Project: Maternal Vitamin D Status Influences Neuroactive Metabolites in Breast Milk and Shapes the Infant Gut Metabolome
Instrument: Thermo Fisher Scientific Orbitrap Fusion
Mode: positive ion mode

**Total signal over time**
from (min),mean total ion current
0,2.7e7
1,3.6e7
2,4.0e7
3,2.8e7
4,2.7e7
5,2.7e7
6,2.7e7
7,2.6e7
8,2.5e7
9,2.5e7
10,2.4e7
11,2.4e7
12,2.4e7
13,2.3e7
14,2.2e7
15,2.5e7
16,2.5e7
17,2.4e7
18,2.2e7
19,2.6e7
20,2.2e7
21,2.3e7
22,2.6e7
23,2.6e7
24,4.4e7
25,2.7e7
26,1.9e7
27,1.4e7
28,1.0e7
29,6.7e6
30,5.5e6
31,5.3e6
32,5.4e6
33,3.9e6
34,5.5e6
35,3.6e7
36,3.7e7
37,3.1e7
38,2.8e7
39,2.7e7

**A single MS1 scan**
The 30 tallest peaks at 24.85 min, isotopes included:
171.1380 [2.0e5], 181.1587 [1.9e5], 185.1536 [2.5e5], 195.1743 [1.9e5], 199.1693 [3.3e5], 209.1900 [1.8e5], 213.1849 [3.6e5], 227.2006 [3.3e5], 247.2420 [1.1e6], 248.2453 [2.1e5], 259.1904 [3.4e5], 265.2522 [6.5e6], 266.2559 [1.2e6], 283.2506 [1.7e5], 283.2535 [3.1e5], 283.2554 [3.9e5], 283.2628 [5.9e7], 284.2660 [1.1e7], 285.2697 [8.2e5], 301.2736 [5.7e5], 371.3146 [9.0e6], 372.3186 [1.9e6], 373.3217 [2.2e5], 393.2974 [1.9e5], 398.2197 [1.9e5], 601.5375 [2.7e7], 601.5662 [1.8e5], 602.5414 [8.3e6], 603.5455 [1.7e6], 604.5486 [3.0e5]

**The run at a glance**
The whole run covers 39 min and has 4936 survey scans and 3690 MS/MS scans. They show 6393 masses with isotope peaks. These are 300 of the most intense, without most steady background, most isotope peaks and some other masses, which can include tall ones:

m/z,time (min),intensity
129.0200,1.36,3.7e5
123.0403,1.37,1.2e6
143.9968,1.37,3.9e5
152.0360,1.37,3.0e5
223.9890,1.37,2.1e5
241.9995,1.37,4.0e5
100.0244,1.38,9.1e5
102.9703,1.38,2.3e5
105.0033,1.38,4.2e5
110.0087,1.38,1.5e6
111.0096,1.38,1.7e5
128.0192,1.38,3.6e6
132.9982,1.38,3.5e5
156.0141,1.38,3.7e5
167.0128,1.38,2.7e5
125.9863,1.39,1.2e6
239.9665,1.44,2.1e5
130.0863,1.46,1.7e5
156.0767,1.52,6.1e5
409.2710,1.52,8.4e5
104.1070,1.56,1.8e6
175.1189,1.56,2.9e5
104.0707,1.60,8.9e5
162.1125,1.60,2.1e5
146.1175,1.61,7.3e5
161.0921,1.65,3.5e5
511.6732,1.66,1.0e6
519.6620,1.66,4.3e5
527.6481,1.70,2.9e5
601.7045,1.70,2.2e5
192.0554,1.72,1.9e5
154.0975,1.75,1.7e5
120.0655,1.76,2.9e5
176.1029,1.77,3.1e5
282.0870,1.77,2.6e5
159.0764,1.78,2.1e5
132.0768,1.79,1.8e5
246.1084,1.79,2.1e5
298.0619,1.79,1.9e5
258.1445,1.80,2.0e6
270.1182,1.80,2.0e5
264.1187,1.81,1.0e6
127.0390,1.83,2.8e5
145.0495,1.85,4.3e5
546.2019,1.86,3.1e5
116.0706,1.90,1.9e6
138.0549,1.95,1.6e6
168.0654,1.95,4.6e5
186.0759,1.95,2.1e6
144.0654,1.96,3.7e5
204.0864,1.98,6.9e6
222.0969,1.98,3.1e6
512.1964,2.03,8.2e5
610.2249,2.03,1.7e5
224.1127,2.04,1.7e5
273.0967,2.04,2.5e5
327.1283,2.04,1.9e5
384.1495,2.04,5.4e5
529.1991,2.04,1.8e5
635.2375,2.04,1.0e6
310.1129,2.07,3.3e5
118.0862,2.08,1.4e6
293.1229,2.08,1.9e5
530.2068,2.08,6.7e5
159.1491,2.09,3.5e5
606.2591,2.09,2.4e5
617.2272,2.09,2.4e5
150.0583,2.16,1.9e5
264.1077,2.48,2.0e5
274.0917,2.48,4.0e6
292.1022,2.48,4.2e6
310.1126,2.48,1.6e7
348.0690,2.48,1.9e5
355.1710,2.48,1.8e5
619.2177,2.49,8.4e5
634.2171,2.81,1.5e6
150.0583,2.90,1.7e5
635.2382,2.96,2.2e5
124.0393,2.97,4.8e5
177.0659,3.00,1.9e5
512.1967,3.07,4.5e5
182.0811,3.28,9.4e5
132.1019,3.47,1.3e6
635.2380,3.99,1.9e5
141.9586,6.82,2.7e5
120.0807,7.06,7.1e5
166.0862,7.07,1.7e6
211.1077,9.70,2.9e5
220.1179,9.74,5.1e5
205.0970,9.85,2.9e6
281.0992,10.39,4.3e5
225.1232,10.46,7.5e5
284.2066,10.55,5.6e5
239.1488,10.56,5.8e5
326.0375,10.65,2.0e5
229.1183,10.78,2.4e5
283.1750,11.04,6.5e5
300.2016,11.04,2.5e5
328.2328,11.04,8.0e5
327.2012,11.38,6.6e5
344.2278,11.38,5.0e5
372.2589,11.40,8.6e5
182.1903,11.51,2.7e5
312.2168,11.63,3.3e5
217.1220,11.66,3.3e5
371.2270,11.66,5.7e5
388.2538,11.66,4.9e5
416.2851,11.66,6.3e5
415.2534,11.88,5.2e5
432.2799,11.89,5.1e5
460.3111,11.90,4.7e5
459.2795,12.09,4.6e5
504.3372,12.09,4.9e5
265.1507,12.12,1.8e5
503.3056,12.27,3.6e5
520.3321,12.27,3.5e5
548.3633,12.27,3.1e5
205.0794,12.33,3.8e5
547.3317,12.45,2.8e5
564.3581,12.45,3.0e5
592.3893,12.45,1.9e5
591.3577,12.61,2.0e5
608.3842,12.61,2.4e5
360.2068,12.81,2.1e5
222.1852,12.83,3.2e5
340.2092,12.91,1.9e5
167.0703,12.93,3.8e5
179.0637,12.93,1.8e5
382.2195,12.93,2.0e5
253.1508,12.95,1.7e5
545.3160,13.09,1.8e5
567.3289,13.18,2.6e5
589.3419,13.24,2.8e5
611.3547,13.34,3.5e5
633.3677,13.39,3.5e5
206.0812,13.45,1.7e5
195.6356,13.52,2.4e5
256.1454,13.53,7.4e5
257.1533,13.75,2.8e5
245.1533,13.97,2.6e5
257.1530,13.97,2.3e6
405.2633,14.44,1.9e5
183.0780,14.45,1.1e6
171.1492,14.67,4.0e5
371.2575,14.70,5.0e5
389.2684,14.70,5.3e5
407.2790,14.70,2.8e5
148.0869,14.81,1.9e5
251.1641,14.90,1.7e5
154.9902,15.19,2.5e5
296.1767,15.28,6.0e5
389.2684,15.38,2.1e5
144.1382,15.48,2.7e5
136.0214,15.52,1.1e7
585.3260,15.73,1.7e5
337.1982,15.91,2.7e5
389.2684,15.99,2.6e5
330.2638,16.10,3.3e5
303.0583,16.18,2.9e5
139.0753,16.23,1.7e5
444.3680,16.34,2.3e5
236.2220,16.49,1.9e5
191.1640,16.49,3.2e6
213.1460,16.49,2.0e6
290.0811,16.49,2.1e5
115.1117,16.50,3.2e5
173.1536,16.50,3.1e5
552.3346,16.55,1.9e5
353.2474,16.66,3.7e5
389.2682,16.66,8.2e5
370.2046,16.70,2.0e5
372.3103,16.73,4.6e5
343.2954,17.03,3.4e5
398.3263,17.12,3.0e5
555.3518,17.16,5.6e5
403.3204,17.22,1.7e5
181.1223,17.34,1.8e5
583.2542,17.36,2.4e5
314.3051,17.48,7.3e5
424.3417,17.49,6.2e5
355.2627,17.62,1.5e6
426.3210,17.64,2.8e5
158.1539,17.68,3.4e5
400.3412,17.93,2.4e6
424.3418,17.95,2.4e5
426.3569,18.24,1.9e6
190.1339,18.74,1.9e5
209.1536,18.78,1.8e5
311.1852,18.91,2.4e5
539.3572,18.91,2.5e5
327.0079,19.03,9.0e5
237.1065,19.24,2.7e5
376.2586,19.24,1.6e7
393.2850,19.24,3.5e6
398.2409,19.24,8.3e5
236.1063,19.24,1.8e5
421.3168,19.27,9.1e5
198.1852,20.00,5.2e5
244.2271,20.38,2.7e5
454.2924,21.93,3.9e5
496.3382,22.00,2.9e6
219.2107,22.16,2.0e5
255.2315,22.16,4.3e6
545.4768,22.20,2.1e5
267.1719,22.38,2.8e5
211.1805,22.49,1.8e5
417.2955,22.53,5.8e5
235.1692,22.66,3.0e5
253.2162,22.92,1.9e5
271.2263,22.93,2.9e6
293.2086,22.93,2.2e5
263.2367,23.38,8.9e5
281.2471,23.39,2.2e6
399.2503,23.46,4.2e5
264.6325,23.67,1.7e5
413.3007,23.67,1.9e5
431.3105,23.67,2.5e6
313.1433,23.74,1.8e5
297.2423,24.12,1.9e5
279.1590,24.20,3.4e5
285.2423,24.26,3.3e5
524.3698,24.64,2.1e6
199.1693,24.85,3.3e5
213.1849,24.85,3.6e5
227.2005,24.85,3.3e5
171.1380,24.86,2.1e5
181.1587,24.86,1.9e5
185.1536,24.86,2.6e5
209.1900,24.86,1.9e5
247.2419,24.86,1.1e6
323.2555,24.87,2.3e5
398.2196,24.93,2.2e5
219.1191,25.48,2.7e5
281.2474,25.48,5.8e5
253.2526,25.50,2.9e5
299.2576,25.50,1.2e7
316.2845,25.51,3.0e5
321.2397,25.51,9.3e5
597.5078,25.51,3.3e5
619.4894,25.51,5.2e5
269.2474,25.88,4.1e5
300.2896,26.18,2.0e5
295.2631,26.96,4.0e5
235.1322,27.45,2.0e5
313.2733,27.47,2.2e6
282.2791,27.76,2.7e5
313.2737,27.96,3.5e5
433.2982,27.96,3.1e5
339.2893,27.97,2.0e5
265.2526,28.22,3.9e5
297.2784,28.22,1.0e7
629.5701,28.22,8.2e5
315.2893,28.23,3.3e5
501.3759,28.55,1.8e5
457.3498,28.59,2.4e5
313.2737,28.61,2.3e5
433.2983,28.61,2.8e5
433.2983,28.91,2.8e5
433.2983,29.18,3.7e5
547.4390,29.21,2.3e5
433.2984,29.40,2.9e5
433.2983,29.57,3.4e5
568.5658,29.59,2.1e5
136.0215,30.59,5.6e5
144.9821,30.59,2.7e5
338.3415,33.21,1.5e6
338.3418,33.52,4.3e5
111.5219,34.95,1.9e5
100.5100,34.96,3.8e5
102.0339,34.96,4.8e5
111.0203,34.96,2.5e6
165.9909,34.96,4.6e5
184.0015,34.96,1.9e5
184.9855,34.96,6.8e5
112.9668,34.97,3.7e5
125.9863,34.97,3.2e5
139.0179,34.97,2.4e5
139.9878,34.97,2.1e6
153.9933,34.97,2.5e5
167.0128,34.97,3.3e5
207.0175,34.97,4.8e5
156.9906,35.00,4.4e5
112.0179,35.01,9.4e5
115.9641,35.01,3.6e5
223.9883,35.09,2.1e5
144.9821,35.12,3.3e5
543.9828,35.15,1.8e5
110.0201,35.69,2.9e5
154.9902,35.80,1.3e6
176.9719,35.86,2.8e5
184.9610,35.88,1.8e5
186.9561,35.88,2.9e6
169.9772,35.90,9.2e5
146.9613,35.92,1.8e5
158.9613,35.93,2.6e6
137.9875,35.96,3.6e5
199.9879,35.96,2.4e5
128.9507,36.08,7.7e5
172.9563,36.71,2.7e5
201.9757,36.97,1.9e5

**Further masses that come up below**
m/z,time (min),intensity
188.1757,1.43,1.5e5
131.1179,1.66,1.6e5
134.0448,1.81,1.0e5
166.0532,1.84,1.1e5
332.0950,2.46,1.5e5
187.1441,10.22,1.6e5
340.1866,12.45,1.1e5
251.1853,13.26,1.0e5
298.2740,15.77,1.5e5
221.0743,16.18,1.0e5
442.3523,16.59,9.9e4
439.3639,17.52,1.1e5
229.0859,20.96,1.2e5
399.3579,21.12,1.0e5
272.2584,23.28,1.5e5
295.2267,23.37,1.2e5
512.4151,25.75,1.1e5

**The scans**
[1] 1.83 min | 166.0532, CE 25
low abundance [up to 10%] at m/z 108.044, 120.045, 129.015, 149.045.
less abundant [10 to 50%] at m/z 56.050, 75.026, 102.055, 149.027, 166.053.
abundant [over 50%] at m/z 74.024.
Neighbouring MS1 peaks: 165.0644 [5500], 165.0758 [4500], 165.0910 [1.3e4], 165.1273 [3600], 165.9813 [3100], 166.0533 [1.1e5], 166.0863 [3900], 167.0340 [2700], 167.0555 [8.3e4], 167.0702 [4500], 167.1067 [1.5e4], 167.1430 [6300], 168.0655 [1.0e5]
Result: Neutral formula C5H11NO3S ([M+H]+); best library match Methionine sulfoxide, SMILES C[S+]([O-])CCC(N)C(=O)O. Class: Organic acids and derivatives > Carboxylic acids and derivatives.
Annotated peaks: 56.050 C3H6N+ | 74.024 C2H4NO2+ (loss of C3H8OS) | 102.055 C4H8NO2+ from *CCC(N)C(=O)O | 149.027 C5H9O3S+ (loss of NH3) | 166.053 C5H12NO3S+ precursor

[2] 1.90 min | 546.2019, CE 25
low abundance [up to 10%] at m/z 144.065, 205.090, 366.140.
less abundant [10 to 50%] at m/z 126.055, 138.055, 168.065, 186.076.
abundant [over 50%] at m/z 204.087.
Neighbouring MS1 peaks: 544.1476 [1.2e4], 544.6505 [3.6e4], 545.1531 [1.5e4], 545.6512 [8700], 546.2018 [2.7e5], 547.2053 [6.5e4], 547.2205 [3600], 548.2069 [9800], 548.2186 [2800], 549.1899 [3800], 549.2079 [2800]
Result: Tentatively beta-Galp-(1->4)-Glcp-(1->3)-GalpNAc, CC(=O)NC1C(O)OC(CO)C(O)C1OC1OC(CO)C(OC2OC(CO)C(O)C(O)C2O)C(O)C1O or a related isomer (C20H35NO16, [M+H]+). (p = 0.52). Class: Organooxygen compounds.
Annotated peaks: 126.055 C6H8NO2+ | 138.055 C7H8NO2+ | 144.065 C6H10NO3+ | 168.065 C8H10NO3+ | 186.076 C8H12NO4+ | 204.087 C8H14NO5+ | 366.140 C14H24NO10+

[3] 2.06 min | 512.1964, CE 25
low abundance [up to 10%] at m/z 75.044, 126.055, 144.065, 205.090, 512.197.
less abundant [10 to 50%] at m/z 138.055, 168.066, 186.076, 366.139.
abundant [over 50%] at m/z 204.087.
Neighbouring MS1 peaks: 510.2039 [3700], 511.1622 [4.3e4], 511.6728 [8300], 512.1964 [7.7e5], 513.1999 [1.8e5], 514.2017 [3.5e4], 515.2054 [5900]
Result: Tentatively globo-H, CC(=O)NC1C(O)OC(CO)C(O)C1OC1OC(CO)C(O)C(O)C1OC1OC(C)C(O)C(O)C1O or a related isomer (C20H35NO15, [M+H-H2O]+). (p = 0.52). Class: Organooxygen compounds.
Possible structures for C20H35NO15 [M+H-H2O]+ (probability): 16% globo-H, CC(=O)NC1C(O)OC(CO)C(O)C1OC1OC(CO)C(O)C(O)C1OC1OC(C)C(O)C(O)C1O | 8% Glycan Le-X Trisaccharide, CC(=O)NC1C(O)OC(CO)C(OC2OC(CO)C(O)C(O)C2O)C1OC1OC(C)C(O)C(O)C1O | 6% Glycan Le-A Trisaccharide, CC(=O)NC1C(O)OC(CO)C(OC2OC(C)C(O)C(O)C2O)C1OC1OC(CO)C(O)C(O)C1O | 70% other
Annotated peaks: 75.044 C3H7O2+ | 126.055 C6H8NO2+ | 138.055 C7H8NO2+ | 144.065 C6H10NO3+ | 168.066 C8H10NO3+ | 186.076 C8H12NO4+ | 204.087 C8H14NO5+ | 366.139 C14H24NO10+ | 512.197 C20H34NO14+ precursor

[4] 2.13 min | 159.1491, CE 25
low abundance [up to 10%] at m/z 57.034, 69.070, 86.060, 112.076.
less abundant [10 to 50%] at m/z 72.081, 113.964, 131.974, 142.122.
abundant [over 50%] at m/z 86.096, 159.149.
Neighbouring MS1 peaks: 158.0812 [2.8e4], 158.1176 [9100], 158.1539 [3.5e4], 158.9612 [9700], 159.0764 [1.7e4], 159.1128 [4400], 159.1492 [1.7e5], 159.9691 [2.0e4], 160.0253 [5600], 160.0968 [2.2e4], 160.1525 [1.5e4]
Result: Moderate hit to C3:0 Cadaverine, CCC(=O)NCCCCCN; C8H18N2O as [M+H]+. The formula is firmer than the structure.
Annotated peaks: 57.034 C3H5O+ | 69.070 C5H9+ (loss of C3H10N2O) | 72.081 C4H10N+ (loss of C4H9NO) | 86.060 C4H8NO+ (loss of C4H11N) | 86.096 C5H12N+ (loss of C3H7NO) | 142.122 C8H16NO+ (loss of NH3) | 159.149 C8H19N2O+ precursor

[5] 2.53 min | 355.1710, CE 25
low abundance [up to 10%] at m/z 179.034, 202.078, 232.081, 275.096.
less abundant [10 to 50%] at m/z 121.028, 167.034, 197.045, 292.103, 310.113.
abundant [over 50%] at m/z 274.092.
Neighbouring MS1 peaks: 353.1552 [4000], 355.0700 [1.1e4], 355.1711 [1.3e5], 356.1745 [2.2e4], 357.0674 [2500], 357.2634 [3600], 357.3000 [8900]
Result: Tentatively CCOC1(C(=O)O)CC(O)C(NC(C)=O)C(C(O)C(O)CO)O1 (C13H23NO9, [M+NH4]+). (p = 0.52). Class: Organooxygen compounds.
Possible structures for C13H23NO9 [M+NH4]+ (probability): 52% CCOC1(C(=O)O)CC(O)C(NC(C)=O)C(C(O)C(O)CO)O1 | 4% CCOC(C(O)CO)C1OC(O)(C(=O)O)CC(O)C1NC(C)=O | 44% other
Annotated peaks: 121.028 C7H5O2+ | 167.034 C8H7O4+ | 179.034 C9H7O4+ | 274.092 C11H16NO7+ | 292.103 C11H18NO8+ | 310.113 C11H20NO9+ (loss of C2H7N)

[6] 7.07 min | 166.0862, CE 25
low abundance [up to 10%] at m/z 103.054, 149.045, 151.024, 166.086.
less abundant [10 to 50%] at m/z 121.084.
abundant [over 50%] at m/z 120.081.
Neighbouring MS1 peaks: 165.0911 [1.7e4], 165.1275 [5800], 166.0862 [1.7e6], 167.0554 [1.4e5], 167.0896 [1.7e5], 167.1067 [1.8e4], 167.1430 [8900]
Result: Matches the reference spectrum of Phenylalanine. Formula C9H11NO2, ion [M+H]+, structure NC(Cc1ccccc1)C(=O)O. (Organic acids and derivatives > Carboxylic acids and derivatives).
Annotated peaks: 103.054 C8H7+ (loss of CH5NO2) | 120.081 C8H10N+ (loss of CH2O2) | 166.086 C9H12NO2+ precursor

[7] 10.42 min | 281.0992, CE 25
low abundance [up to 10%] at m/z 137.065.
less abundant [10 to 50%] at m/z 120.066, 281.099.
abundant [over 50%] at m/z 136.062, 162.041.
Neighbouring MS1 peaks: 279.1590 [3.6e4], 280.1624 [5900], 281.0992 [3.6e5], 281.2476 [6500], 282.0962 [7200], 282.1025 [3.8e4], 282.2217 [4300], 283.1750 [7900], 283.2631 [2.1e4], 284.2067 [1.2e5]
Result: Tentatively 3-hydroxy-2-(7H-purin-6-ylcarbamoylamino)butanoic acid, CC(O)C(NC(=O)Nc1ncnc2nc[nH]c12)C(=O)O (C10H12N6O4, [M+H]+). (p = 0.66).
Possible structures for C10H12N6O4 [M+H]+ (probability): 66% 3-hydroxy-2-(7H-purin-6-ylcarbamoylamino)butanoic acid, CC(O)C(NC(=O)Nc1ncnc2nc[nH]c12)C(=O)O | 34% other
Annotated peaks: 120.066 C4H10NO3+ | 136.062 C5H6N5+ | 162.041 C6H4N5O+ | 281.099 C10H13N6O4+ precursor

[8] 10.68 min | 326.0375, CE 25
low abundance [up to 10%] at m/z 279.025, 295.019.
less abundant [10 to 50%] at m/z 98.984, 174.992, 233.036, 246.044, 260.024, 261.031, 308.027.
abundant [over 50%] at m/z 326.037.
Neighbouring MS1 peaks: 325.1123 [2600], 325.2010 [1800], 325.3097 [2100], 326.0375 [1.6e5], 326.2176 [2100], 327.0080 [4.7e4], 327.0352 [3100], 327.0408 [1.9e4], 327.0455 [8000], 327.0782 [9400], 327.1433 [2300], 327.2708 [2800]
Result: [M+H]+ of C11H11N5O3S2, probably Urothion, CSc1c(C(O)CO)sc2nc3nc(N)[nH]c(=O)c3nc12. (p = 0.74).
Possible structures for C11H11N5O3S2 [M+H]+ (probability): 74% Urothion, CSc1c(C(O)CO)sc2nc3nc(N)[nH]c(=O)c3nc12 | 26% other
Annotated peaks: 233.036 C9H7N5OS+• | 246.044 C10H8N5OS+ (loss of CH4O2S) | 260.024 C10H6N5O2S+ | 261.031 C10H7N5O2S+• | 279.025 C10H9N5OS2+• | 295.019 C10H9N5O2S2+• | 308.027 C11H10N5O2S2+ (loss of H2O) | 326.037 C11H12N5O3S2+ precursor

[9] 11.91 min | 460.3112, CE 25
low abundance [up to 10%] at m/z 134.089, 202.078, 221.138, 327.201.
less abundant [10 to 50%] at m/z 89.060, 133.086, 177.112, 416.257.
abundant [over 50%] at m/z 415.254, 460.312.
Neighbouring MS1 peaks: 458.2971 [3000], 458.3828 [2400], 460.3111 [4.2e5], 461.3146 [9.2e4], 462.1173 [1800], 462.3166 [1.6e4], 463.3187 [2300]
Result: Tentatively PEG-10EO, CCOCCOCCOCCOCCOCCOCCOCCOCCOCCO (C20H42O10, [M+NH4]+). (p = 0.53). Class: Organooxygen compounds.
Possible structures for C20H42O10 [M+NH4]+ (probability): 53% PEG-10EO, CCOCCOCCOCCOCCOCCOCCOCCOCCOCCO | 47% other
Annotated peaks: 89.060 C4H9O2+ | 133.086 C6H13O3+ | 177.112 C8H17O4+ | 221.138 C10H21O5+ | 415.254 C18H39O10+ (loss of C2H7N) | 460.312 C20H46NO10+ precursor

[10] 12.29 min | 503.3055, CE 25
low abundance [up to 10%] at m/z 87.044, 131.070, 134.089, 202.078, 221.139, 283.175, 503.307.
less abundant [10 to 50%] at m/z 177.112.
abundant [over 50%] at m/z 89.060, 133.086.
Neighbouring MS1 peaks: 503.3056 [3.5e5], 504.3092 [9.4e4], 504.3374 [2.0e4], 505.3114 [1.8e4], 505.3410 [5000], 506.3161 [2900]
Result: C22H46O12, seen as [M+H]+. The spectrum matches undecaethylene glycol, OCCOCCOCCOCCOCCOCCOCCOCCOCCOCCOCCO (MSI level 2). Compound class: Organic oxygen compounds > Organooxygen compounds.
Annotated peaks: 87.044 C4H7O2+ | 89.060 C4H9O2+ from *CCOCCO | 131.070 C6H11O3+ | 133.086 C6H13O3+ from *CCOCCOCCO | 177.112 C8H17O4+ from *CCOCCOCCOCCO | 221.139 C10H21O5+ from *CCOCCOCCOCCOCCO | 283.175 C12H27O7+ from *OCCOCCOCCOCCOCCOCCO | 503.307 C22H47O12+ precursor

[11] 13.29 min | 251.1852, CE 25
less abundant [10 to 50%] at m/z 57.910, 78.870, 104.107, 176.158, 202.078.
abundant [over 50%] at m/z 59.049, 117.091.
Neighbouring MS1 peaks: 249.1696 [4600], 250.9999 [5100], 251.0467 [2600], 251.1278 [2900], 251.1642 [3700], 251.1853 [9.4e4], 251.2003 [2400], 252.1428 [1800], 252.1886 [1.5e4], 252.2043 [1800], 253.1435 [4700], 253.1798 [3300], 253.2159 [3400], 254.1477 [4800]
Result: Tentatively Tetrapropylene glycol, CC(O)COC(C)COC(C)COC(C)CO (C12H26O5, [M+H]+). (p = 0.60). Class: Organooxygen compounds.
Possible structures for C12H26O5 [M+H]+ (probability): 60% Tetrapropylene glycol, CC(O)COC(C)COC(C)COC(C)CO | 3% CC(O)COC(C)COCC(C)OCC(C)O | 37% other
Annotated peaks: 59.049 C3H7O+ | 117.091 C6H13O2+

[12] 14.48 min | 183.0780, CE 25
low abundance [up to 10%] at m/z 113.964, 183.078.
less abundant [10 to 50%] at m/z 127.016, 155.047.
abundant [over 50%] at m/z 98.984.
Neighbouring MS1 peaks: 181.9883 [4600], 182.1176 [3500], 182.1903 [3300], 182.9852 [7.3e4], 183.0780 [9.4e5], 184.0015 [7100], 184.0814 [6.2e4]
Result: C6H15O4P, seen as [M+H]+; assigned to Triethyl phosphate, CCOP(=O)(OCC)OCC. (p = 0.98). Class: Organic phosphoric acids and derivatives.
Possible structures for C6H15O4P [M+H]+ (probability): 98% Triethyl phosphate, CCOP(=O)(OCC)OCC | 2% other
Annotated peaks: 98.984 H4O4P+ (loss of C6H12) | 127.016 C2H8O4P+ (loss of C4H8) | 155.047 C4H12O4P+ (loss of C2H4) | 183.078 C6H16O4P+ precursor

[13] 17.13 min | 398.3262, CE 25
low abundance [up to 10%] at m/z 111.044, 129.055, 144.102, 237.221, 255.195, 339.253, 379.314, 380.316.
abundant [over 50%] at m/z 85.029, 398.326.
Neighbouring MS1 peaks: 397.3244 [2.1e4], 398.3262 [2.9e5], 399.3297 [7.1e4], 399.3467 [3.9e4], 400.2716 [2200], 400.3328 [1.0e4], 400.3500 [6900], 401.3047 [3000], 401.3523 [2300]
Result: Level 3: CAR 16:1 | C23H43NO4 | [M+H]+.
Annotated peaks: 85.029 C4H5O2+ | 129.055 C6H9O3+ | 144.102 C7H14NO2+ | 237.221 C16H29O+ | 339.253 C20H35O4+ (loss of C3H9N) | 380.316 C23H42NO3+ (loss of H2O) | 398.326 C23H44NO4+ precursor

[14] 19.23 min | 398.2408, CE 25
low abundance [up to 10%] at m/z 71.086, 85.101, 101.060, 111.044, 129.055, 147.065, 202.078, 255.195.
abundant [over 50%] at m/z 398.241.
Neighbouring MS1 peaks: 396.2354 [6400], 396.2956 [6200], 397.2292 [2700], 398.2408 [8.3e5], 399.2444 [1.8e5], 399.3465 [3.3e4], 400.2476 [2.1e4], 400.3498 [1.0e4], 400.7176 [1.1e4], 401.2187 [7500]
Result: Tentatively CC(C)(C)C(=O)Nc1cc(NC(=O)C(C)(C)C)cc(NC(=O)C(C)(C)C)c1 (C21H33N3O3, [M+Na]+). (p = 0.61). Class: Benzene and substituted derivatives. This ion alone may not settle the call.
Annotated peaks: 71.086 C5H11+ | 85.101 C6H13+ | 101.060 C5H9O2+ | 111.044 C6H7O2+ | 129.055 C6H9O3+ | 255.195 C15H27O3+ | 398.241 C21H33N3NaO3+ precursor

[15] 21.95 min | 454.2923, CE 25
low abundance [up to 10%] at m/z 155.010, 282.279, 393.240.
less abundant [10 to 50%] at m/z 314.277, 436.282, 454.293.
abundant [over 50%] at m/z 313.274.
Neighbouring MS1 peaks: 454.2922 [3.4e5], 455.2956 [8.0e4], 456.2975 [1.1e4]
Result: Fragments are those of a lysophosphatidylethanolamine. Mass fits LPE 16:0, C21H44NO7P, as [M+H]+. The spectrum gives chain length, not branching or attachment site.
Annotated peaks: 155.010 C3H8O5P+ | 282.279 C18H36NO+ | 313.274 C19H37O3+ | 393.240 C19H38O6P+ (loss of C2H7NO) | 436.282 C21H43NO6P+ (loss of H2O) | 454.293 C21H45NO7P+ precursor

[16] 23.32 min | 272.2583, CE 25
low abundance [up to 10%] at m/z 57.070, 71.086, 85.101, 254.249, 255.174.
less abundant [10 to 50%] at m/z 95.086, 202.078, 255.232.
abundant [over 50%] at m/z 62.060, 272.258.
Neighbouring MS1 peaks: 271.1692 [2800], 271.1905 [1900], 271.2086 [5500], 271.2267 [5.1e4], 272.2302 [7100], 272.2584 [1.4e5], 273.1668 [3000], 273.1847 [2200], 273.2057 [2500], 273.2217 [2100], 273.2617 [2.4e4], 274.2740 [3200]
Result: Level 3: NAE 14:0 | C16H33NO2 | [M+H]+.
Annotated peaks: 57.070 C4H9+ | 62.060 C2H8NO+ | 71.086 C5H11+ | 85.101 C6H13+ | 95.086 C7H11+ | 254.249 C16H32NO+ (loss of H2O) | 255.232 C16H31O2+ (loss of NH3) | 272.258 C16H34NO2+ precursor

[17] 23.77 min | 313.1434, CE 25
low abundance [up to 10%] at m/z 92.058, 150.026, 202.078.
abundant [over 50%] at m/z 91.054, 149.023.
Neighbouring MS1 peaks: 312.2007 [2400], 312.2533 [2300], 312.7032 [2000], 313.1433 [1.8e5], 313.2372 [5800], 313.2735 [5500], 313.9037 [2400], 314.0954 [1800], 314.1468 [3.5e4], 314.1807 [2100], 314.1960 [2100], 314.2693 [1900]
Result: [M+H]+ of C19H20O4: Benzyl butyl phthalate, CCCCOC(=O)c1ccccc1C(=O)OCc1ccccc1, or an isomer much like it. (p = 0.98). Class: Benzene and substituted derivatives.
Possible structures for C19H20O4 [M+H]+ (probability): 48% Benzyl butyl phthalate, CCCCOC(=O)c1ccccc1C(=O)OCc1ccccc1 | 52% other
Annotated peaks: 91.054 C7H7+ | 149.023 C8H5O3+

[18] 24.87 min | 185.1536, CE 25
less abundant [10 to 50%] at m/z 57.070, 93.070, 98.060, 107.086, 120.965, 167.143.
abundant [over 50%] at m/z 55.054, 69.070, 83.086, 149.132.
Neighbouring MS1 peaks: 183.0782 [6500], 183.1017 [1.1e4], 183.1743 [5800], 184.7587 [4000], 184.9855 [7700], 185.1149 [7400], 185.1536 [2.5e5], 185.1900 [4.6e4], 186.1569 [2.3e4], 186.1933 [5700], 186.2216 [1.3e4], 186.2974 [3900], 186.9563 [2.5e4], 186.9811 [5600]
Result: [M+H]+ of C11H20O2; probably delta-Undecalactone, CCCCCCC1CCCC(=O)O1 or a near isomer. (p = 0.75).
Possible structures (probability): 29% delta-Undecalactone, CCCCCCC1CCCC(=O)O1 as [M+H]+ | 6% 11-hydroxyundecanoic acid, O=C(O)CCCCCCCCCCO as [M+H-H2O]+ | 4% CCCCCCC1(C)CCC(=O)O1 as [M+H]+ | 61% other
Annotated peaks: 55.054 C4H7+ | 57.070 C4H9+ | 69.070 C5H9+ | 83.086 C6H11+ | 93.070 C7H9+ | 107.086 C8H11+ | 149.132 C11H17+ (loss of 2 H2O) | 167.143 C11H19O+ (loss of H2O)

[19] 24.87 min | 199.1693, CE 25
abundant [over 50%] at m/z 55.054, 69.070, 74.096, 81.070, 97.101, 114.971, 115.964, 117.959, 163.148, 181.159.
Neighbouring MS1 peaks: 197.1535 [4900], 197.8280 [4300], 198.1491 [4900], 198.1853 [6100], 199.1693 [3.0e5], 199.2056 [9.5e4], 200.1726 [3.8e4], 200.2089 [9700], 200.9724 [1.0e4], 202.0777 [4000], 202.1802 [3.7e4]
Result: Tentatively 5-Dodecanolide, CCCCCCCC1CCCC(=O)O1 or a related isomer (C12H22O2, [M+H]+). (p = 0.59).
Possible structures for C12H22O2 [M+H]+ (probability): 11% 5-Dodecanolide, CCCCCCCC1CCCC(=O)O1 | 6% 7-Hexyloxepan-2-one, CCCCCCC1CCCCC(=O)O1 | 4% gamma-Dodecalactone, CCCCCCCCC1CCC(=O)O1 | 79% other
Annotated peaks: 55.054 C4H7+ | 69.070 C5H9+ | 81.070 C6H9+ | 97.101 C7H13+ | 163.148 C12H19+ (loss of 2 H2O) | 181.159 C12H21O+ (loss of H2O)

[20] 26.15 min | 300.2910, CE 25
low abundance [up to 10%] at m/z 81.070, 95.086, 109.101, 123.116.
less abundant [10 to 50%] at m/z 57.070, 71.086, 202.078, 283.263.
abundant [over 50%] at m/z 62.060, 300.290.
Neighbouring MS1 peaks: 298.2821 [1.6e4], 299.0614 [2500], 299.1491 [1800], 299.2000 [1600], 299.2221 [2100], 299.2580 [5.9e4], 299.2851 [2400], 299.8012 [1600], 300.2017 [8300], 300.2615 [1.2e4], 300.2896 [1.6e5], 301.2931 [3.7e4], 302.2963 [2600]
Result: C18H37NO2, seen as [M+H]+. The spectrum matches Palmitoylethanolamide, CCCCCCCCCCCCCCCC(=O)NCCO (MSI level 2). The spectrum does not place double bonds or branches. Class: Organic acids and derivatives / Carboximidic acids and derivatives.
Annotated peaks: 57.070 C4H9+ | 62.060 C2H8NO+ | 71.086 C5H11+ | 81.070 C6H9+ | 95.086 C7H11+ | 109.101 C8H13+ | 123.116 C9H15+ | 283.263 C18H35O2+ (loss of NH3) | 300.290 C18H38NO2+ precursor

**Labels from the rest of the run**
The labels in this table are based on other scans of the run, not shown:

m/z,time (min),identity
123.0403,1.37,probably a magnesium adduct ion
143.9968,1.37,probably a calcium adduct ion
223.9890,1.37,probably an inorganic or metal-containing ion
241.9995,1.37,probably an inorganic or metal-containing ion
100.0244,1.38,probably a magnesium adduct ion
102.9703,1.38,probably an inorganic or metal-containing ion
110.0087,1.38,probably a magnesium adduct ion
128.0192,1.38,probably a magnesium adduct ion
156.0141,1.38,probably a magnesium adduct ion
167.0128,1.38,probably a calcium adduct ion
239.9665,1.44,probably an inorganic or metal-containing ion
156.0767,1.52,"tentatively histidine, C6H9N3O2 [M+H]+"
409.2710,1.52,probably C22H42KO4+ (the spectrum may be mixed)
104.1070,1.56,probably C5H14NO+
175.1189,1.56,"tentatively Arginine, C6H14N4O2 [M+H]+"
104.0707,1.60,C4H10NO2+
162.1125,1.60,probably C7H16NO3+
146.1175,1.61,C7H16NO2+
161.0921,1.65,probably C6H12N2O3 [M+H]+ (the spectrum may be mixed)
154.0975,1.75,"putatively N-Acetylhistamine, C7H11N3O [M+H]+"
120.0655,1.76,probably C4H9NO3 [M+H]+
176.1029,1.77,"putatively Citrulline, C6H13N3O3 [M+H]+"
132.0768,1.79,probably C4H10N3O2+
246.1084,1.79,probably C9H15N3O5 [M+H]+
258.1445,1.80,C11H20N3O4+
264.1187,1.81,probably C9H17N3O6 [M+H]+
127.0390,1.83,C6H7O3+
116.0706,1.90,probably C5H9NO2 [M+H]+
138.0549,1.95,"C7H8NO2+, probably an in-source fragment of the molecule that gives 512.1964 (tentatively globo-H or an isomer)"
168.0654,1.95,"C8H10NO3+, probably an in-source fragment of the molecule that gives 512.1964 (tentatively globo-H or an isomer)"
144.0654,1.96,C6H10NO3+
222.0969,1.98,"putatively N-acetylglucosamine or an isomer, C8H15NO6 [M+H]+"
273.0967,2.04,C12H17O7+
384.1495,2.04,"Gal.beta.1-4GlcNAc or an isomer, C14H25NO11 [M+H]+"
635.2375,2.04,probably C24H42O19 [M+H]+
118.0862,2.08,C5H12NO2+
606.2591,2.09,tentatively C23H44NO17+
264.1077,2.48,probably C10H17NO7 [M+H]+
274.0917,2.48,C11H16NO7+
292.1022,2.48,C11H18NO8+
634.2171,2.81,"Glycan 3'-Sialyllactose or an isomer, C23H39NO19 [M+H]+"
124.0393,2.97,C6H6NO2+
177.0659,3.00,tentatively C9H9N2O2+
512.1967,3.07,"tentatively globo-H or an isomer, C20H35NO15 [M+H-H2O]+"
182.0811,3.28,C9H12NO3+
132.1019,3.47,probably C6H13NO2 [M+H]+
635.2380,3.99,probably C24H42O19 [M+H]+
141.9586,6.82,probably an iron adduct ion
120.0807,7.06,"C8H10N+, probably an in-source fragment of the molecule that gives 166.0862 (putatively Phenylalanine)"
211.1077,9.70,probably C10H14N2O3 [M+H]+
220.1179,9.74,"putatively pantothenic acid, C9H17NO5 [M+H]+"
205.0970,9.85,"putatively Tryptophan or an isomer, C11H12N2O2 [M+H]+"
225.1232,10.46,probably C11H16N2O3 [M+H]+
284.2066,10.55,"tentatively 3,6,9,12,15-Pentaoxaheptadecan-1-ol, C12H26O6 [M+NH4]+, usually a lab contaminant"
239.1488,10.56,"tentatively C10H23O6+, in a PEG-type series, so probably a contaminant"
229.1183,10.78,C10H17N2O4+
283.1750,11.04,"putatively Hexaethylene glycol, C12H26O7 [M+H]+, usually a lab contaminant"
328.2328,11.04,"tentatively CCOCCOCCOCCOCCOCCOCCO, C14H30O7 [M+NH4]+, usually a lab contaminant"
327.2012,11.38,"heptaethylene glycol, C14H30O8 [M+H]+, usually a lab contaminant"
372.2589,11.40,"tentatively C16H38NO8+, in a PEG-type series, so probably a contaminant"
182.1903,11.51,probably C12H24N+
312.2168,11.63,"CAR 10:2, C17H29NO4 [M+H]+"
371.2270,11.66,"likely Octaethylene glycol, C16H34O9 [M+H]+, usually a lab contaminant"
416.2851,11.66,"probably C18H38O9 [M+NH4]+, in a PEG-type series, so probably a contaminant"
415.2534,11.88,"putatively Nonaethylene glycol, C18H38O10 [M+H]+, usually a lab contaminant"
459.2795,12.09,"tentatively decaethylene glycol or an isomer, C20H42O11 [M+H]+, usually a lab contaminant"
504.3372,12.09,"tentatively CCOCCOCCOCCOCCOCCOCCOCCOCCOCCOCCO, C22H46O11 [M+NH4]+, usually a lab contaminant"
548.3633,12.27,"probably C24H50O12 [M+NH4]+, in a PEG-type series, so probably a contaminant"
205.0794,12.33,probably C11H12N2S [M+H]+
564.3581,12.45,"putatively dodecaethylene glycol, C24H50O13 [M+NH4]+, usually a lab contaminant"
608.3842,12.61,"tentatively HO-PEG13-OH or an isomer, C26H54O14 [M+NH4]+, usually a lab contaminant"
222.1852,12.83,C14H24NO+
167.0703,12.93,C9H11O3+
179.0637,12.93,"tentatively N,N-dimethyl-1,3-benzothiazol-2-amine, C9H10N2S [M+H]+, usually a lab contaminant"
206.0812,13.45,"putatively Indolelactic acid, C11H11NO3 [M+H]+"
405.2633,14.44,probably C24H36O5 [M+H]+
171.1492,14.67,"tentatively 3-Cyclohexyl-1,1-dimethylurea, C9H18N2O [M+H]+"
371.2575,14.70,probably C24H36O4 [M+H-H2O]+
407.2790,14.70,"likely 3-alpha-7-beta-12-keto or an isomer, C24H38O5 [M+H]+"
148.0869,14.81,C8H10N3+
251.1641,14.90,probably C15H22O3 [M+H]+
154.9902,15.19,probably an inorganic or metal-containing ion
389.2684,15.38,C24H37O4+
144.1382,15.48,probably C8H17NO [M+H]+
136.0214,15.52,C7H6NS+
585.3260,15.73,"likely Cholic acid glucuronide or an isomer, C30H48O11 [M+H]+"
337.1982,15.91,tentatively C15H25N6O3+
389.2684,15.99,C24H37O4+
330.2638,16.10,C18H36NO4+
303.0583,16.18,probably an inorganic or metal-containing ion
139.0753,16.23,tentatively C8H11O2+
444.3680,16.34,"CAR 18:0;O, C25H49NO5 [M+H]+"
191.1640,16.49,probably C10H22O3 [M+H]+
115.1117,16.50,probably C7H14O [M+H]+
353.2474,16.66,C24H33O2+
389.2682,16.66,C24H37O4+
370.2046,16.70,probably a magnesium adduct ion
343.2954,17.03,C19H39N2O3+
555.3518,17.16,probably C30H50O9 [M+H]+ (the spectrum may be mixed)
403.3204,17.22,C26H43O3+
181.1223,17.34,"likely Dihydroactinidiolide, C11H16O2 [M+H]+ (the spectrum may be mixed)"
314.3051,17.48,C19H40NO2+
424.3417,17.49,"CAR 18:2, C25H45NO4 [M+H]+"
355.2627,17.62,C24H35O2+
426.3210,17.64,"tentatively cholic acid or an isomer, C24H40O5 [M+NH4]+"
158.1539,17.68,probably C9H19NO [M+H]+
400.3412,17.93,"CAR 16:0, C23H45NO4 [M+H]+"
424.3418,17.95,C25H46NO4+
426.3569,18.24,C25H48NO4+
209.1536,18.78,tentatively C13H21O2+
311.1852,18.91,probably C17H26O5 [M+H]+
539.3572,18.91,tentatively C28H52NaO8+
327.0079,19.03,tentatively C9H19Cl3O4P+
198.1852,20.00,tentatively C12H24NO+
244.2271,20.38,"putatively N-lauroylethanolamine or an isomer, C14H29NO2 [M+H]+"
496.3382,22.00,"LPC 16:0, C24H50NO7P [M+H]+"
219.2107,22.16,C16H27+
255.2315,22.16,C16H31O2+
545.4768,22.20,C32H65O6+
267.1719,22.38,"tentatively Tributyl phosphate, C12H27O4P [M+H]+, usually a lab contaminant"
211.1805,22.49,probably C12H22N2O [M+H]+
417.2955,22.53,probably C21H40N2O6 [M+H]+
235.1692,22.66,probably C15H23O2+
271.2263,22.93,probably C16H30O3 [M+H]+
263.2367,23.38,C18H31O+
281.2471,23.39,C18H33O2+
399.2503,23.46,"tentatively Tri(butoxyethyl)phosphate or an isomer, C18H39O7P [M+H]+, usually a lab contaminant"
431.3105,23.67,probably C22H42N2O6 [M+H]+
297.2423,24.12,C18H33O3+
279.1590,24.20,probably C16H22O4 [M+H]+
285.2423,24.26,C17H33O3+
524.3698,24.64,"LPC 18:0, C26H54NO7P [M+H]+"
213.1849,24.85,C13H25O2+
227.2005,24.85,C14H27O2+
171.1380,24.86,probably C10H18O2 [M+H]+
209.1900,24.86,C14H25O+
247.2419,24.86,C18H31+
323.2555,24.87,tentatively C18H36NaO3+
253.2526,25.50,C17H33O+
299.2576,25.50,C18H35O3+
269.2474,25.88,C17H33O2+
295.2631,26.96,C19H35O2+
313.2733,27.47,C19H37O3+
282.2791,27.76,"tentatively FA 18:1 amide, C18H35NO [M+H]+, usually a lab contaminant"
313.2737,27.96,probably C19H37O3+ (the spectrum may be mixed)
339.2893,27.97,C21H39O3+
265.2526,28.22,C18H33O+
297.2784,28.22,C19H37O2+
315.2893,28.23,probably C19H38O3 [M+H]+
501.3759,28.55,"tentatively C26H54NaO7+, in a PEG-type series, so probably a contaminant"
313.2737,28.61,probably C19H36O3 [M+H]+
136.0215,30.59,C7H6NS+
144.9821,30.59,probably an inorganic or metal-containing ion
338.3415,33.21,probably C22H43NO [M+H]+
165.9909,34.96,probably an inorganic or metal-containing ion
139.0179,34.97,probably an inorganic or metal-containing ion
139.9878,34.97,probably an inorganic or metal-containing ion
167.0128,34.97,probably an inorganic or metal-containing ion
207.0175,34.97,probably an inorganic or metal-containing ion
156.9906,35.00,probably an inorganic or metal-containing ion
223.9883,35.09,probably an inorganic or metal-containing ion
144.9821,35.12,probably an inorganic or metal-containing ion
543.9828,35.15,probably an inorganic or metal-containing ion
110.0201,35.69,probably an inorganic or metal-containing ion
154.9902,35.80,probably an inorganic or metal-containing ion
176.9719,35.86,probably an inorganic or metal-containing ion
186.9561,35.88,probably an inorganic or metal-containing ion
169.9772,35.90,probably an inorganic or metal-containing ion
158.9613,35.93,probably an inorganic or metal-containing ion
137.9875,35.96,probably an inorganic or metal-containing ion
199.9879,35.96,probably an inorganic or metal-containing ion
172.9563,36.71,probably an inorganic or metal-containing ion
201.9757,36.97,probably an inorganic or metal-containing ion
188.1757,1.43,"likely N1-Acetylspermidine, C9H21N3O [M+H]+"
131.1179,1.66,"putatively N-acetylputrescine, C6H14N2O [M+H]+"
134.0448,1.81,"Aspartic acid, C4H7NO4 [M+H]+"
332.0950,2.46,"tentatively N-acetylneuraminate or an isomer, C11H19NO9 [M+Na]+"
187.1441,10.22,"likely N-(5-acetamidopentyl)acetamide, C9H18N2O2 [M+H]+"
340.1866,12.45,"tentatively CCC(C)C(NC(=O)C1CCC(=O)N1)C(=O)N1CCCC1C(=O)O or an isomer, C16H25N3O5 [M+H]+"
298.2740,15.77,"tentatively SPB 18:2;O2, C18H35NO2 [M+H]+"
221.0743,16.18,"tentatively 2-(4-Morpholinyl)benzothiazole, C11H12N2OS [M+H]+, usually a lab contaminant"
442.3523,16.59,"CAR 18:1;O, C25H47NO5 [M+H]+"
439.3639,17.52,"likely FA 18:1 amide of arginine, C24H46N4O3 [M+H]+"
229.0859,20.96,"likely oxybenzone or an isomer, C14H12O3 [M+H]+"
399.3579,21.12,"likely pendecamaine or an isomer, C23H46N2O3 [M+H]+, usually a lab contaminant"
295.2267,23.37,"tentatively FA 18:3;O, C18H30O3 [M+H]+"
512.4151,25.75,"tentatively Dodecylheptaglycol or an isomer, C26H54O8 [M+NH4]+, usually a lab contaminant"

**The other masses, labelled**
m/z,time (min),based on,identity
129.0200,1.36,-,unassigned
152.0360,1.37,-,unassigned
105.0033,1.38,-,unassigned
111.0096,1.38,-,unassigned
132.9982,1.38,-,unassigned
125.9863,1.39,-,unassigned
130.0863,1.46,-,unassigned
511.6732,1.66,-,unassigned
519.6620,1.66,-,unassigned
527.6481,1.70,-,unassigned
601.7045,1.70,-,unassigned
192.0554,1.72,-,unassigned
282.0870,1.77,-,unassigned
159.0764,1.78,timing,probably [M+H-NH3]+ of the molecule that gives 176.1029 (putatively Citrulline)
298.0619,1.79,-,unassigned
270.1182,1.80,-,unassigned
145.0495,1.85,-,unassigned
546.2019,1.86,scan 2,"tentatively beta-Galp-(1->4)-Glcp-(1->3)-GalpNAc or an isomer, C20H35NO16 [M+H]+"
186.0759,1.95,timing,probably [M+H-2H2O]+ of the molecule that gives 222.0969 (putatively N-acetylglucosamine or an isomer)
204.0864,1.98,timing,probably [M+H-H2O]+ of the molecule that gives 222.0969 (putatively N-acetylglucosamine or an isomer)
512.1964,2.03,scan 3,"tentatively globo-H or an isomer, C20H35NO15 [M+H-H2O]+"
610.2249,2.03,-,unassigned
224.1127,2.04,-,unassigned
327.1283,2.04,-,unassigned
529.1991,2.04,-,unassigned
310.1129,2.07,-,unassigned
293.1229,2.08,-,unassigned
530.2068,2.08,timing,probably [M+H]+ of the molecule that gives 512.1964 (tentatively globo-H or an isomer)
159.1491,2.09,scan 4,"tentatively C3:0 Cadaverine or an isomer, C8H18N2O [M+H]+"
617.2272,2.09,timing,probably [M+H-H2O]+ of the molecule that gives 635.2375 (C24H42O19)
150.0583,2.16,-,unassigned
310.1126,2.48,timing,probably [M+H]+ of the molecule that gives 332.0950 (tentatively N-acetylneuraminate or an isomer)
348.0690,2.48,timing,probably [M+K]+ of the molecule that gives 332.0950 (tentatively N-acetylneuraminate or an isomer)
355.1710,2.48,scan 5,"tentatively CCOC1(C(=O)O)CC(O)C(NC(C)=O)C(C(O)C(O)CO)O1, C13H23NO9 [M+NH4]+"
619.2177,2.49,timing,probably [2M+H]+ of the molecule that gives 332.0950 (tentatively N-acetylneuraminate or an isomer)
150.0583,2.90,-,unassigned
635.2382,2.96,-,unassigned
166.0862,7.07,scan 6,"putatively Phenylalanine, C9H11NO2 [M+H]+"
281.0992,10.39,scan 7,"tentatively 3-hydroxy-2-(7H-purin-6-ylcarbamoylamino)butanoic acid, C10H12N6O4 [M+H]+"
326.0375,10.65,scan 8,"likely Urothion, C11H11N5O3S2 [M+H]+"
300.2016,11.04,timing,"probably [M+NH4]+ of the molecule that gives 283.1750 (putatively Hexaethylene glycol), usually a lab contaminant"
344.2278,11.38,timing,"probably [M+NH4]+ of the molecule that gives 327.2012 (heptaethylene glycol), usually a lab contaminant"
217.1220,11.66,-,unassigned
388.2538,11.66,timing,"probably [M+NH4]+ of the molecule that gives 371.2270 (likely Octaethylene glycol), usually a lab contaminant"
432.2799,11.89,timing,"probably [M+NH4]+ of the molecule that gives 415.2534 (putatively Nonaethylene glycol), usually a lab contaminant"
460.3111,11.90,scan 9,"tentatively PEG-10EO, C20H42O10 [M+NH4]+, usually a lab contaminant"
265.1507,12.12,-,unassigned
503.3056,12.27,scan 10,"putatively undecaethylene glycol, C22H46O12 [M+H]+, usually a lab contaminant"
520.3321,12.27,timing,"probably [M+NH4]+ of the molecule that gives 503.3056 (putatively undecaethylene glycol), usually a lab contaminant"
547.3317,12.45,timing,"probably [M+H]+ of the molecule that gives 564.3581 (putatively dodecaethylene glycol), usually a lab contaminant"
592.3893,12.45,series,"probably a PEG-type polymer or detergent, one of a series with steps of C2H4O"
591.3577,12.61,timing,"probably [M+H]+ of the molecule that gives 608.3842 (tentatively HO-PEG13-OH or an isomer), usually a lab contaminant"
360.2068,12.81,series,"probably a PEG-type polymer or detergent, one of a series with steps of C2H4O"
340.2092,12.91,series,"probably a PEG-type polymer or detergent, one of a series with steps of C2H4O"
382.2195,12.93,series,"probably a PEG-type polymer or detergent, one of a series with steps of C2H4O"
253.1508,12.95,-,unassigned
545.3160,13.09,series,"probably a PEG-type polymer or detergent, one of a series with steps of C2H4O"
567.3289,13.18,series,"probably a PEG-type polymer or detergent, one of a series with steps of C2H4O"
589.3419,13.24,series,"probably a PEG-type polymer or detergent, one of a series with steps of C2H4O"
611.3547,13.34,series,"probably a PEG-type polymer or detergent, one of a series with steps of C2H4O"
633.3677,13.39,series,"probably a PEG-type polymer or detergent, one of a series with steps of C2H4O"
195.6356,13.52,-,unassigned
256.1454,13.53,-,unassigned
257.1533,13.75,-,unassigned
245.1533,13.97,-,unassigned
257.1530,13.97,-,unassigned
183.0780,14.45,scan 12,"Triethyl phosphate, C6H15O4P [M+H]+, usually a lab contaminant"
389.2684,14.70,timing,probably [M+H-H2O]+ of the molecule that gives 407.2790 (likely 3-alpha-7-beta-12-keto or an isomer)
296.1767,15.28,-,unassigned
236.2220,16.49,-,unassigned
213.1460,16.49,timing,probably [M+Na]+ of the molecule that gives 191.1640 (C10H22O3)
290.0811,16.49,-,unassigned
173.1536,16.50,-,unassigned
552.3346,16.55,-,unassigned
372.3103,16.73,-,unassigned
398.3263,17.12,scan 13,"CAR 16:1, C23H43NO4 [M+H]+"
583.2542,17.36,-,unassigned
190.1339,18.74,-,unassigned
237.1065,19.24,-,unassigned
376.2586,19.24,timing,"probably [M+H]+ of the molecule that gives 398.2409 (C21H33N3O3), usually a lab contaminant"
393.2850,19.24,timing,"probably [M+NH4]+ of the molecule that gives 398.2409 (C21H33N3O3), usually a lab contaminant"
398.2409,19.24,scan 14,"tentatively CC(C)(C)C(=O)Nc1cc(NC(=O)C(C)(C)C)cc(NC(=O)C(C)(C)C)c1, C21H33N3O3 [M+Na]+, usually a lab contaminant"
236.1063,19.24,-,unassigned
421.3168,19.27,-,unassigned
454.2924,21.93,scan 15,"LPE 16:0, C21H44NO7P [M+H]+"
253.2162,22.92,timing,probably [M+H-H2O]+ of the molecule that gives 271.2263 (C16H30O3)
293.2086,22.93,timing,probably [M+Na]+ of the molecule that gives 271.2263 (C16H30O3)
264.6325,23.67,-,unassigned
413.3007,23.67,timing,probably [M+H-H2O]+ of the molecule that gives 431.3105 (C22H42N2O6)
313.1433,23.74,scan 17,"Benzyl butyl phthalate or an isomer, C19H20O4 [M+H]+, usually a lab contaminant"
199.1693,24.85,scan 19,"tentatively 5-Dodecanolide or an isomer, C12H22O2 [M+H]+"
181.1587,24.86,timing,probably [M+H-H2O]+ of the molecule that gives 199.1693 (tentatively 5-Dodecanolide or an isomer)
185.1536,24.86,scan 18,"likely delta-Undecalactone or an isomer, C11H20O2 [M+H]+"
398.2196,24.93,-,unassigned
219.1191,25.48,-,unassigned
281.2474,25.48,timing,probably [M+H-H2O]+ of the molecule that gives 299.2576 (C18H34O3)
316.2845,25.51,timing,probably [M+NH4]+ of the molecule that gives 299.2576 (C18H34O3)
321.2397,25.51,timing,probably [M+Na]+ of the molecule that gives 299.2576 (C18H34O3)
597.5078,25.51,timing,probably [2M+H]+ of the molecule that gives 299.2576 (C18H34O3)
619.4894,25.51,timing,probably [2M+Na]+ of the molecule that gives 299.2576 (C18H34O3)
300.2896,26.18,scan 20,"putatively Palmitoylethanolamide or an isomer, C18H37NO2 [M+H]+"
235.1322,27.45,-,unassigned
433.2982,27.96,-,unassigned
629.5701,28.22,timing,probably [2M+H]+ of the molecule that gives 315.2893 (C19H38O3)
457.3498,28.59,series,"probably a PEG-type polymer or detergent, one of a series with steps of C2H4O"
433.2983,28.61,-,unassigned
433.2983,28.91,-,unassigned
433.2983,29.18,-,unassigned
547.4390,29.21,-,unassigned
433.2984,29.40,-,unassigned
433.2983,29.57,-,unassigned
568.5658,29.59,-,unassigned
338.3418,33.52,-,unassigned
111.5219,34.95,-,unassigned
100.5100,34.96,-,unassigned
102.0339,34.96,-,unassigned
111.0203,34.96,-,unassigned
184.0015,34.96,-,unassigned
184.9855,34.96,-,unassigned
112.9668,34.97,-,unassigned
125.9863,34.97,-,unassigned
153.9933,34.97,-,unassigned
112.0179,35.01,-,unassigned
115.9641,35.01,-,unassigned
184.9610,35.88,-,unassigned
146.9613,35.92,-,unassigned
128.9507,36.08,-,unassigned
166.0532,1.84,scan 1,"putatively Methionine sulfoxide, C5H11NO3S [M+H]+"
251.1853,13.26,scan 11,"tentatively Tetrapropylene glycol, C12H26O5 [M+H]+, usually a lab contaminant"
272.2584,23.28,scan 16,"NAE 14:0, C16H33NO2 [M+H]+"

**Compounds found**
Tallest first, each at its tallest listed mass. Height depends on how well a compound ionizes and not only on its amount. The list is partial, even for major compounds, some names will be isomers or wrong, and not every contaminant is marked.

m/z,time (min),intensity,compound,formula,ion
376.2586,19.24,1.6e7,"tentatively CC(C)(C)C(=O)Nc1cc(NC(=O)C(C)(C)C)cc(NC(=O)C(C)(C)C)c1, usually a lab contaminant",C21H33N3O3,probably [M+H]+
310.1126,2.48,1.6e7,tentatively N-acetylneuraminate or an isomer,C11H19NO9,probably [M+H]+
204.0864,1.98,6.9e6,putatively N-acetylglucosamine or an isomer,C8H15NO6,probably [M+H-H2O]+
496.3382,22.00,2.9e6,LPC 16:0,C24H50NO7P,[M+H]+
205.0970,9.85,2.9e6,putatively Tryptophan or an isomer,C11H12N2O2,[M+H]+
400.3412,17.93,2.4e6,CAR 16:0,C23H45NO4,[M+H]+
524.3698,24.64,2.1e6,LPC 18:0,C26H54NO7P,[M+H]+
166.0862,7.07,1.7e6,putatively Phenylalanine,C9H11NO2,[M+H]+
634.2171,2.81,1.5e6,Glycan 3'-Sialyllactose or an isomer,C23H39NO19,[M+H]+
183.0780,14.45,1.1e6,"Triethyl phosphate, usually a lab contaminant",C6H15O4P,[M+H]+
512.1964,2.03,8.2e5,tentatively globo-H or an isomer,C20H35NO15,[M+H-H2O]+
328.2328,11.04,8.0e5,"tentatively CCOCCOCCOCCOCCOCCOCCO, usually a lab contaminant",C14H30O7,[M+NH4]+
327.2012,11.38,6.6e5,"heptaethylene glycol, usually a lab contaminant",C14H30O8,[M+H]+
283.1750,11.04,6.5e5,"putatively Hexaethylene glycol, usually a lab contaminant",C12H26O7,[M+H]+
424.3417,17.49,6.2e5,CAR 18:2,C25H45NO4,[M+H]+
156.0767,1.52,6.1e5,tentatively histidine,C6H9N3O2,[M+H]+
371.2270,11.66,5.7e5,"likely Octaethylene glycol, usually a lab contaminant",C16H34O9,[M+H]+
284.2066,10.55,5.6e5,"tentatively 3,6,9,12,15-Pentaoxaheptadecan-1-ol, usually a lab contaminant",C12H26O6,[M+NH4]+
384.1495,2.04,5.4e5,Gal.beta.1-4GlcNAc or an isomer,C14H25NO11,[M+H]+
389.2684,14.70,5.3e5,likely 3-alpha-7-beta-12-keto or an isomer,C24H38O5,probably [M+H-H2O]+
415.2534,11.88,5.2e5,"putatively Nonaethylene glycol, usually a lab contaminant",C18H38O10,[M+H]+
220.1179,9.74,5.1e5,putatively pantothenic acid,C9H17NO5,[M+H]+
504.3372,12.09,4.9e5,"tentatively CCOCCOCCOCCOCCOCCOCCOCCOCCOCCOCCO, usually a lab contaminant",C22H46O11,[M+NH4]+
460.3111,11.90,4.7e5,"tentatively PEG-10EO, usually a lab contaminant",C20H42O10,[M+NH4]+
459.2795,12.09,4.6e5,"tentatively decaethylene glycol or an isomer, usually a lab contaminant",C20H42O11,[M+H]+
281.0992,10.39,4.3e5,tentatively 3-hydroxy-2-(7H-purin-6-ylcarbamoylamino)butanoic acid,C10H12N6O4,[M+H]+
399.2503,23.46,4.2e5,"tentatively Tri(butoxyethyl)phosphate or an isomer, usually a lab contaminant",C18H39O7P,[M+H]+
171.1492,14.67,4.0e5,"tentatively 3-Cyclohexyl-1,1-dimethylurea",C9H18N2O,[M+H]+
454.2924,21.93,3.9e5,LPE 16:0,C21H44NO7P,[M+H]+
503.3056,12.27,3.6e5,"putatively undecaethylene glycol, usually a lab contaminant",C22H46O12,[M+H]+
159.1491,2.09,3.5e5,tentatively C3:0 Cadaverine or an isomer,C8H18N2O,[M+H]+
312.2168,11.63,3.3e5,CAR 10:2,C17H29NO4,[M+H]+
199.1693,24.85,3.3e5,tentatively 5-Dodecanolide or an isomer,C12H22O2,[M+H]+
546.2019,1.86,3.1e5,tentatively beta-Galp-(1->4)-Glcp-(1->3)-GalpNAc or an isomer,C20H35NO16,[M+H]+
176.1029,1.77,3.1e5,putatively Citrulline,C6H13N3O3,[M+H]+
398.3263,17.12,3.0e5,CAR 16:1,C23H43NO4,[M+H]+
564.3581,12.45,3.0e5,"putatively dodecaethylene glycol, usually a lab contaminant",C24H50O13,[M+NH4]+
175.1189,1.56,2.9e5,tentatively Arginine,C6H14N4O2,[M+H]+
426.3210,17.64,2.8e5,tentatively cholic acid or an isomer,C24H40O5,[M+NH4]+
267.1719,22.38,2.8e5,"tentatively Tributyl phosphate, usually a lab contaminant",C12H27O4P,[M+H]+
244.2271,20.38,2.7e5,putatively N-lauroylethanolamine or an isomer,C14H29NO2,[M+H]+
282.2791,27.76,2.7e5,"tentatively FA 18:1 amide, usually a lab contaminant",C18H35NO,[M+H]+
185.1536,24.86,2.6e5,likely delta-Undecalactone or an isomer,C11H20O2,[M+H]+
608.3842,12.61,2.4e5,"tentatively HO-PEG13-OH or an isomer, usually a lab contaminant",C26H54O14,[M+NH4]+
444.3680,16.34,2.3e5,CAR 18:0;O,C25H49NO5,[M+H]+
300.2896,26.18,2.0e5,putatively Palmitoylethanolamide or an isomer,C18H37NO2,[M+H]+
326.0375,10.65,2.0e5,likely Urothion,C11H11N5O3S2,[M+H]+
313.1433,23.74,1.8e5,"Benzyl butyl phthalate or an isomer, usually a lab contaminant",C19H20O4,[M+H]+
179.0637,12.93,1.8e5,"tentatively N,N-dimethyl-1,3-benzothiazol-2-amine, usually a lab contaminant",C9H10N2S,[M+H]+
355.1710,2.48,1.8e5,tentatively CCOC1(C(=O)O)CC(O)C(NC(C)=O)C(C(O)C(O)CO)O1,C13H23NO9,[M+NH4]+
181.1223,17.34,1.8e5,likely Dihydroactinidiolide (the spectrum may be mixed),C11H16O2,[M+H]+
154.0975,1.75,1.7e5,putatively N-Acetylhistamine,C7H11N3O,[M+H]+
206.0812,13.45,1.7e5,putatively Indolelactic acid,C11H11NO3,[M+H]+
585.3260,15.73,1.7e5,likely Cholic acid glucuronide or an isomer,C30H48O11,[M+H]+
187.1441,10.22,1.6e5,likely N-(5-acetamidopentyl)acetamide,C9H18N2O2,[M+H]+
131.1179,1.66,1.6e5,putatively N-acetylputrescine,C6H14N2O,[M+H]+
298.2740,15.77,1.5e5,tentatively SPB 18:2;O2,C18H35NO2,[M+H]+
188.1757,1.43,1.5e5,likely N1-Acetylspermidine,C9H21N3O,[M+H]+
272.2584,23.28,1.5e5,NAE 14:0,C16H33NO2,[M+H]+
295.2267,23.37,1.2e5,tentatively FA 18:3;O,C18H30O3,[M+H]+
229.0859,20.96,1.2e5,likely oxybenzone or an isomer,C14H12O3,[M+H]+
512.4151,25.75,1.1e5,"tentatively Dodecylheptaglycol or an isomer, usually a lab contaminant",C26H54O8,[M+NH4]+
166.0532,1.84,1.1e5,putatively Methionine sulfoxide,C5H11NO3S,[M+H]+
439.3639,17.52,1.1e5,likely FA 18:1 amide of arginine,C24H46N4O3,[M+H]+
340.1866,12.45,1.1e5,tentatively CCC(C)C(NC(=O)C1CCC(=O)N1)C(=O)N1CCCC1C(=O)O or an isomer,C16H25N3O5,[M+H]+
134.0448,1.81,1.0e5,Aspartic acid,C4H7NO4,[M+H]+
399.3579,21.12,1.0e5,"likely pendecamaine or an isomer, usually a lab contaminant",C23H46N2O3,[M+H]+
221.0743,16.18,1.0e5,"tentatively 2-(4-Morpholinyl)benzothiazole, usually a lab contaminant",C11H12N2OS,[M+H]+
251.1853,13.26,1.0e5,"tentatively Tetrapropylene glycol, usually a lab contaminant",C12H26O5,[M+H]+
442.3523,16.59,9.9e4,CAR 18:1;O,C25H47NO5,[M+H]+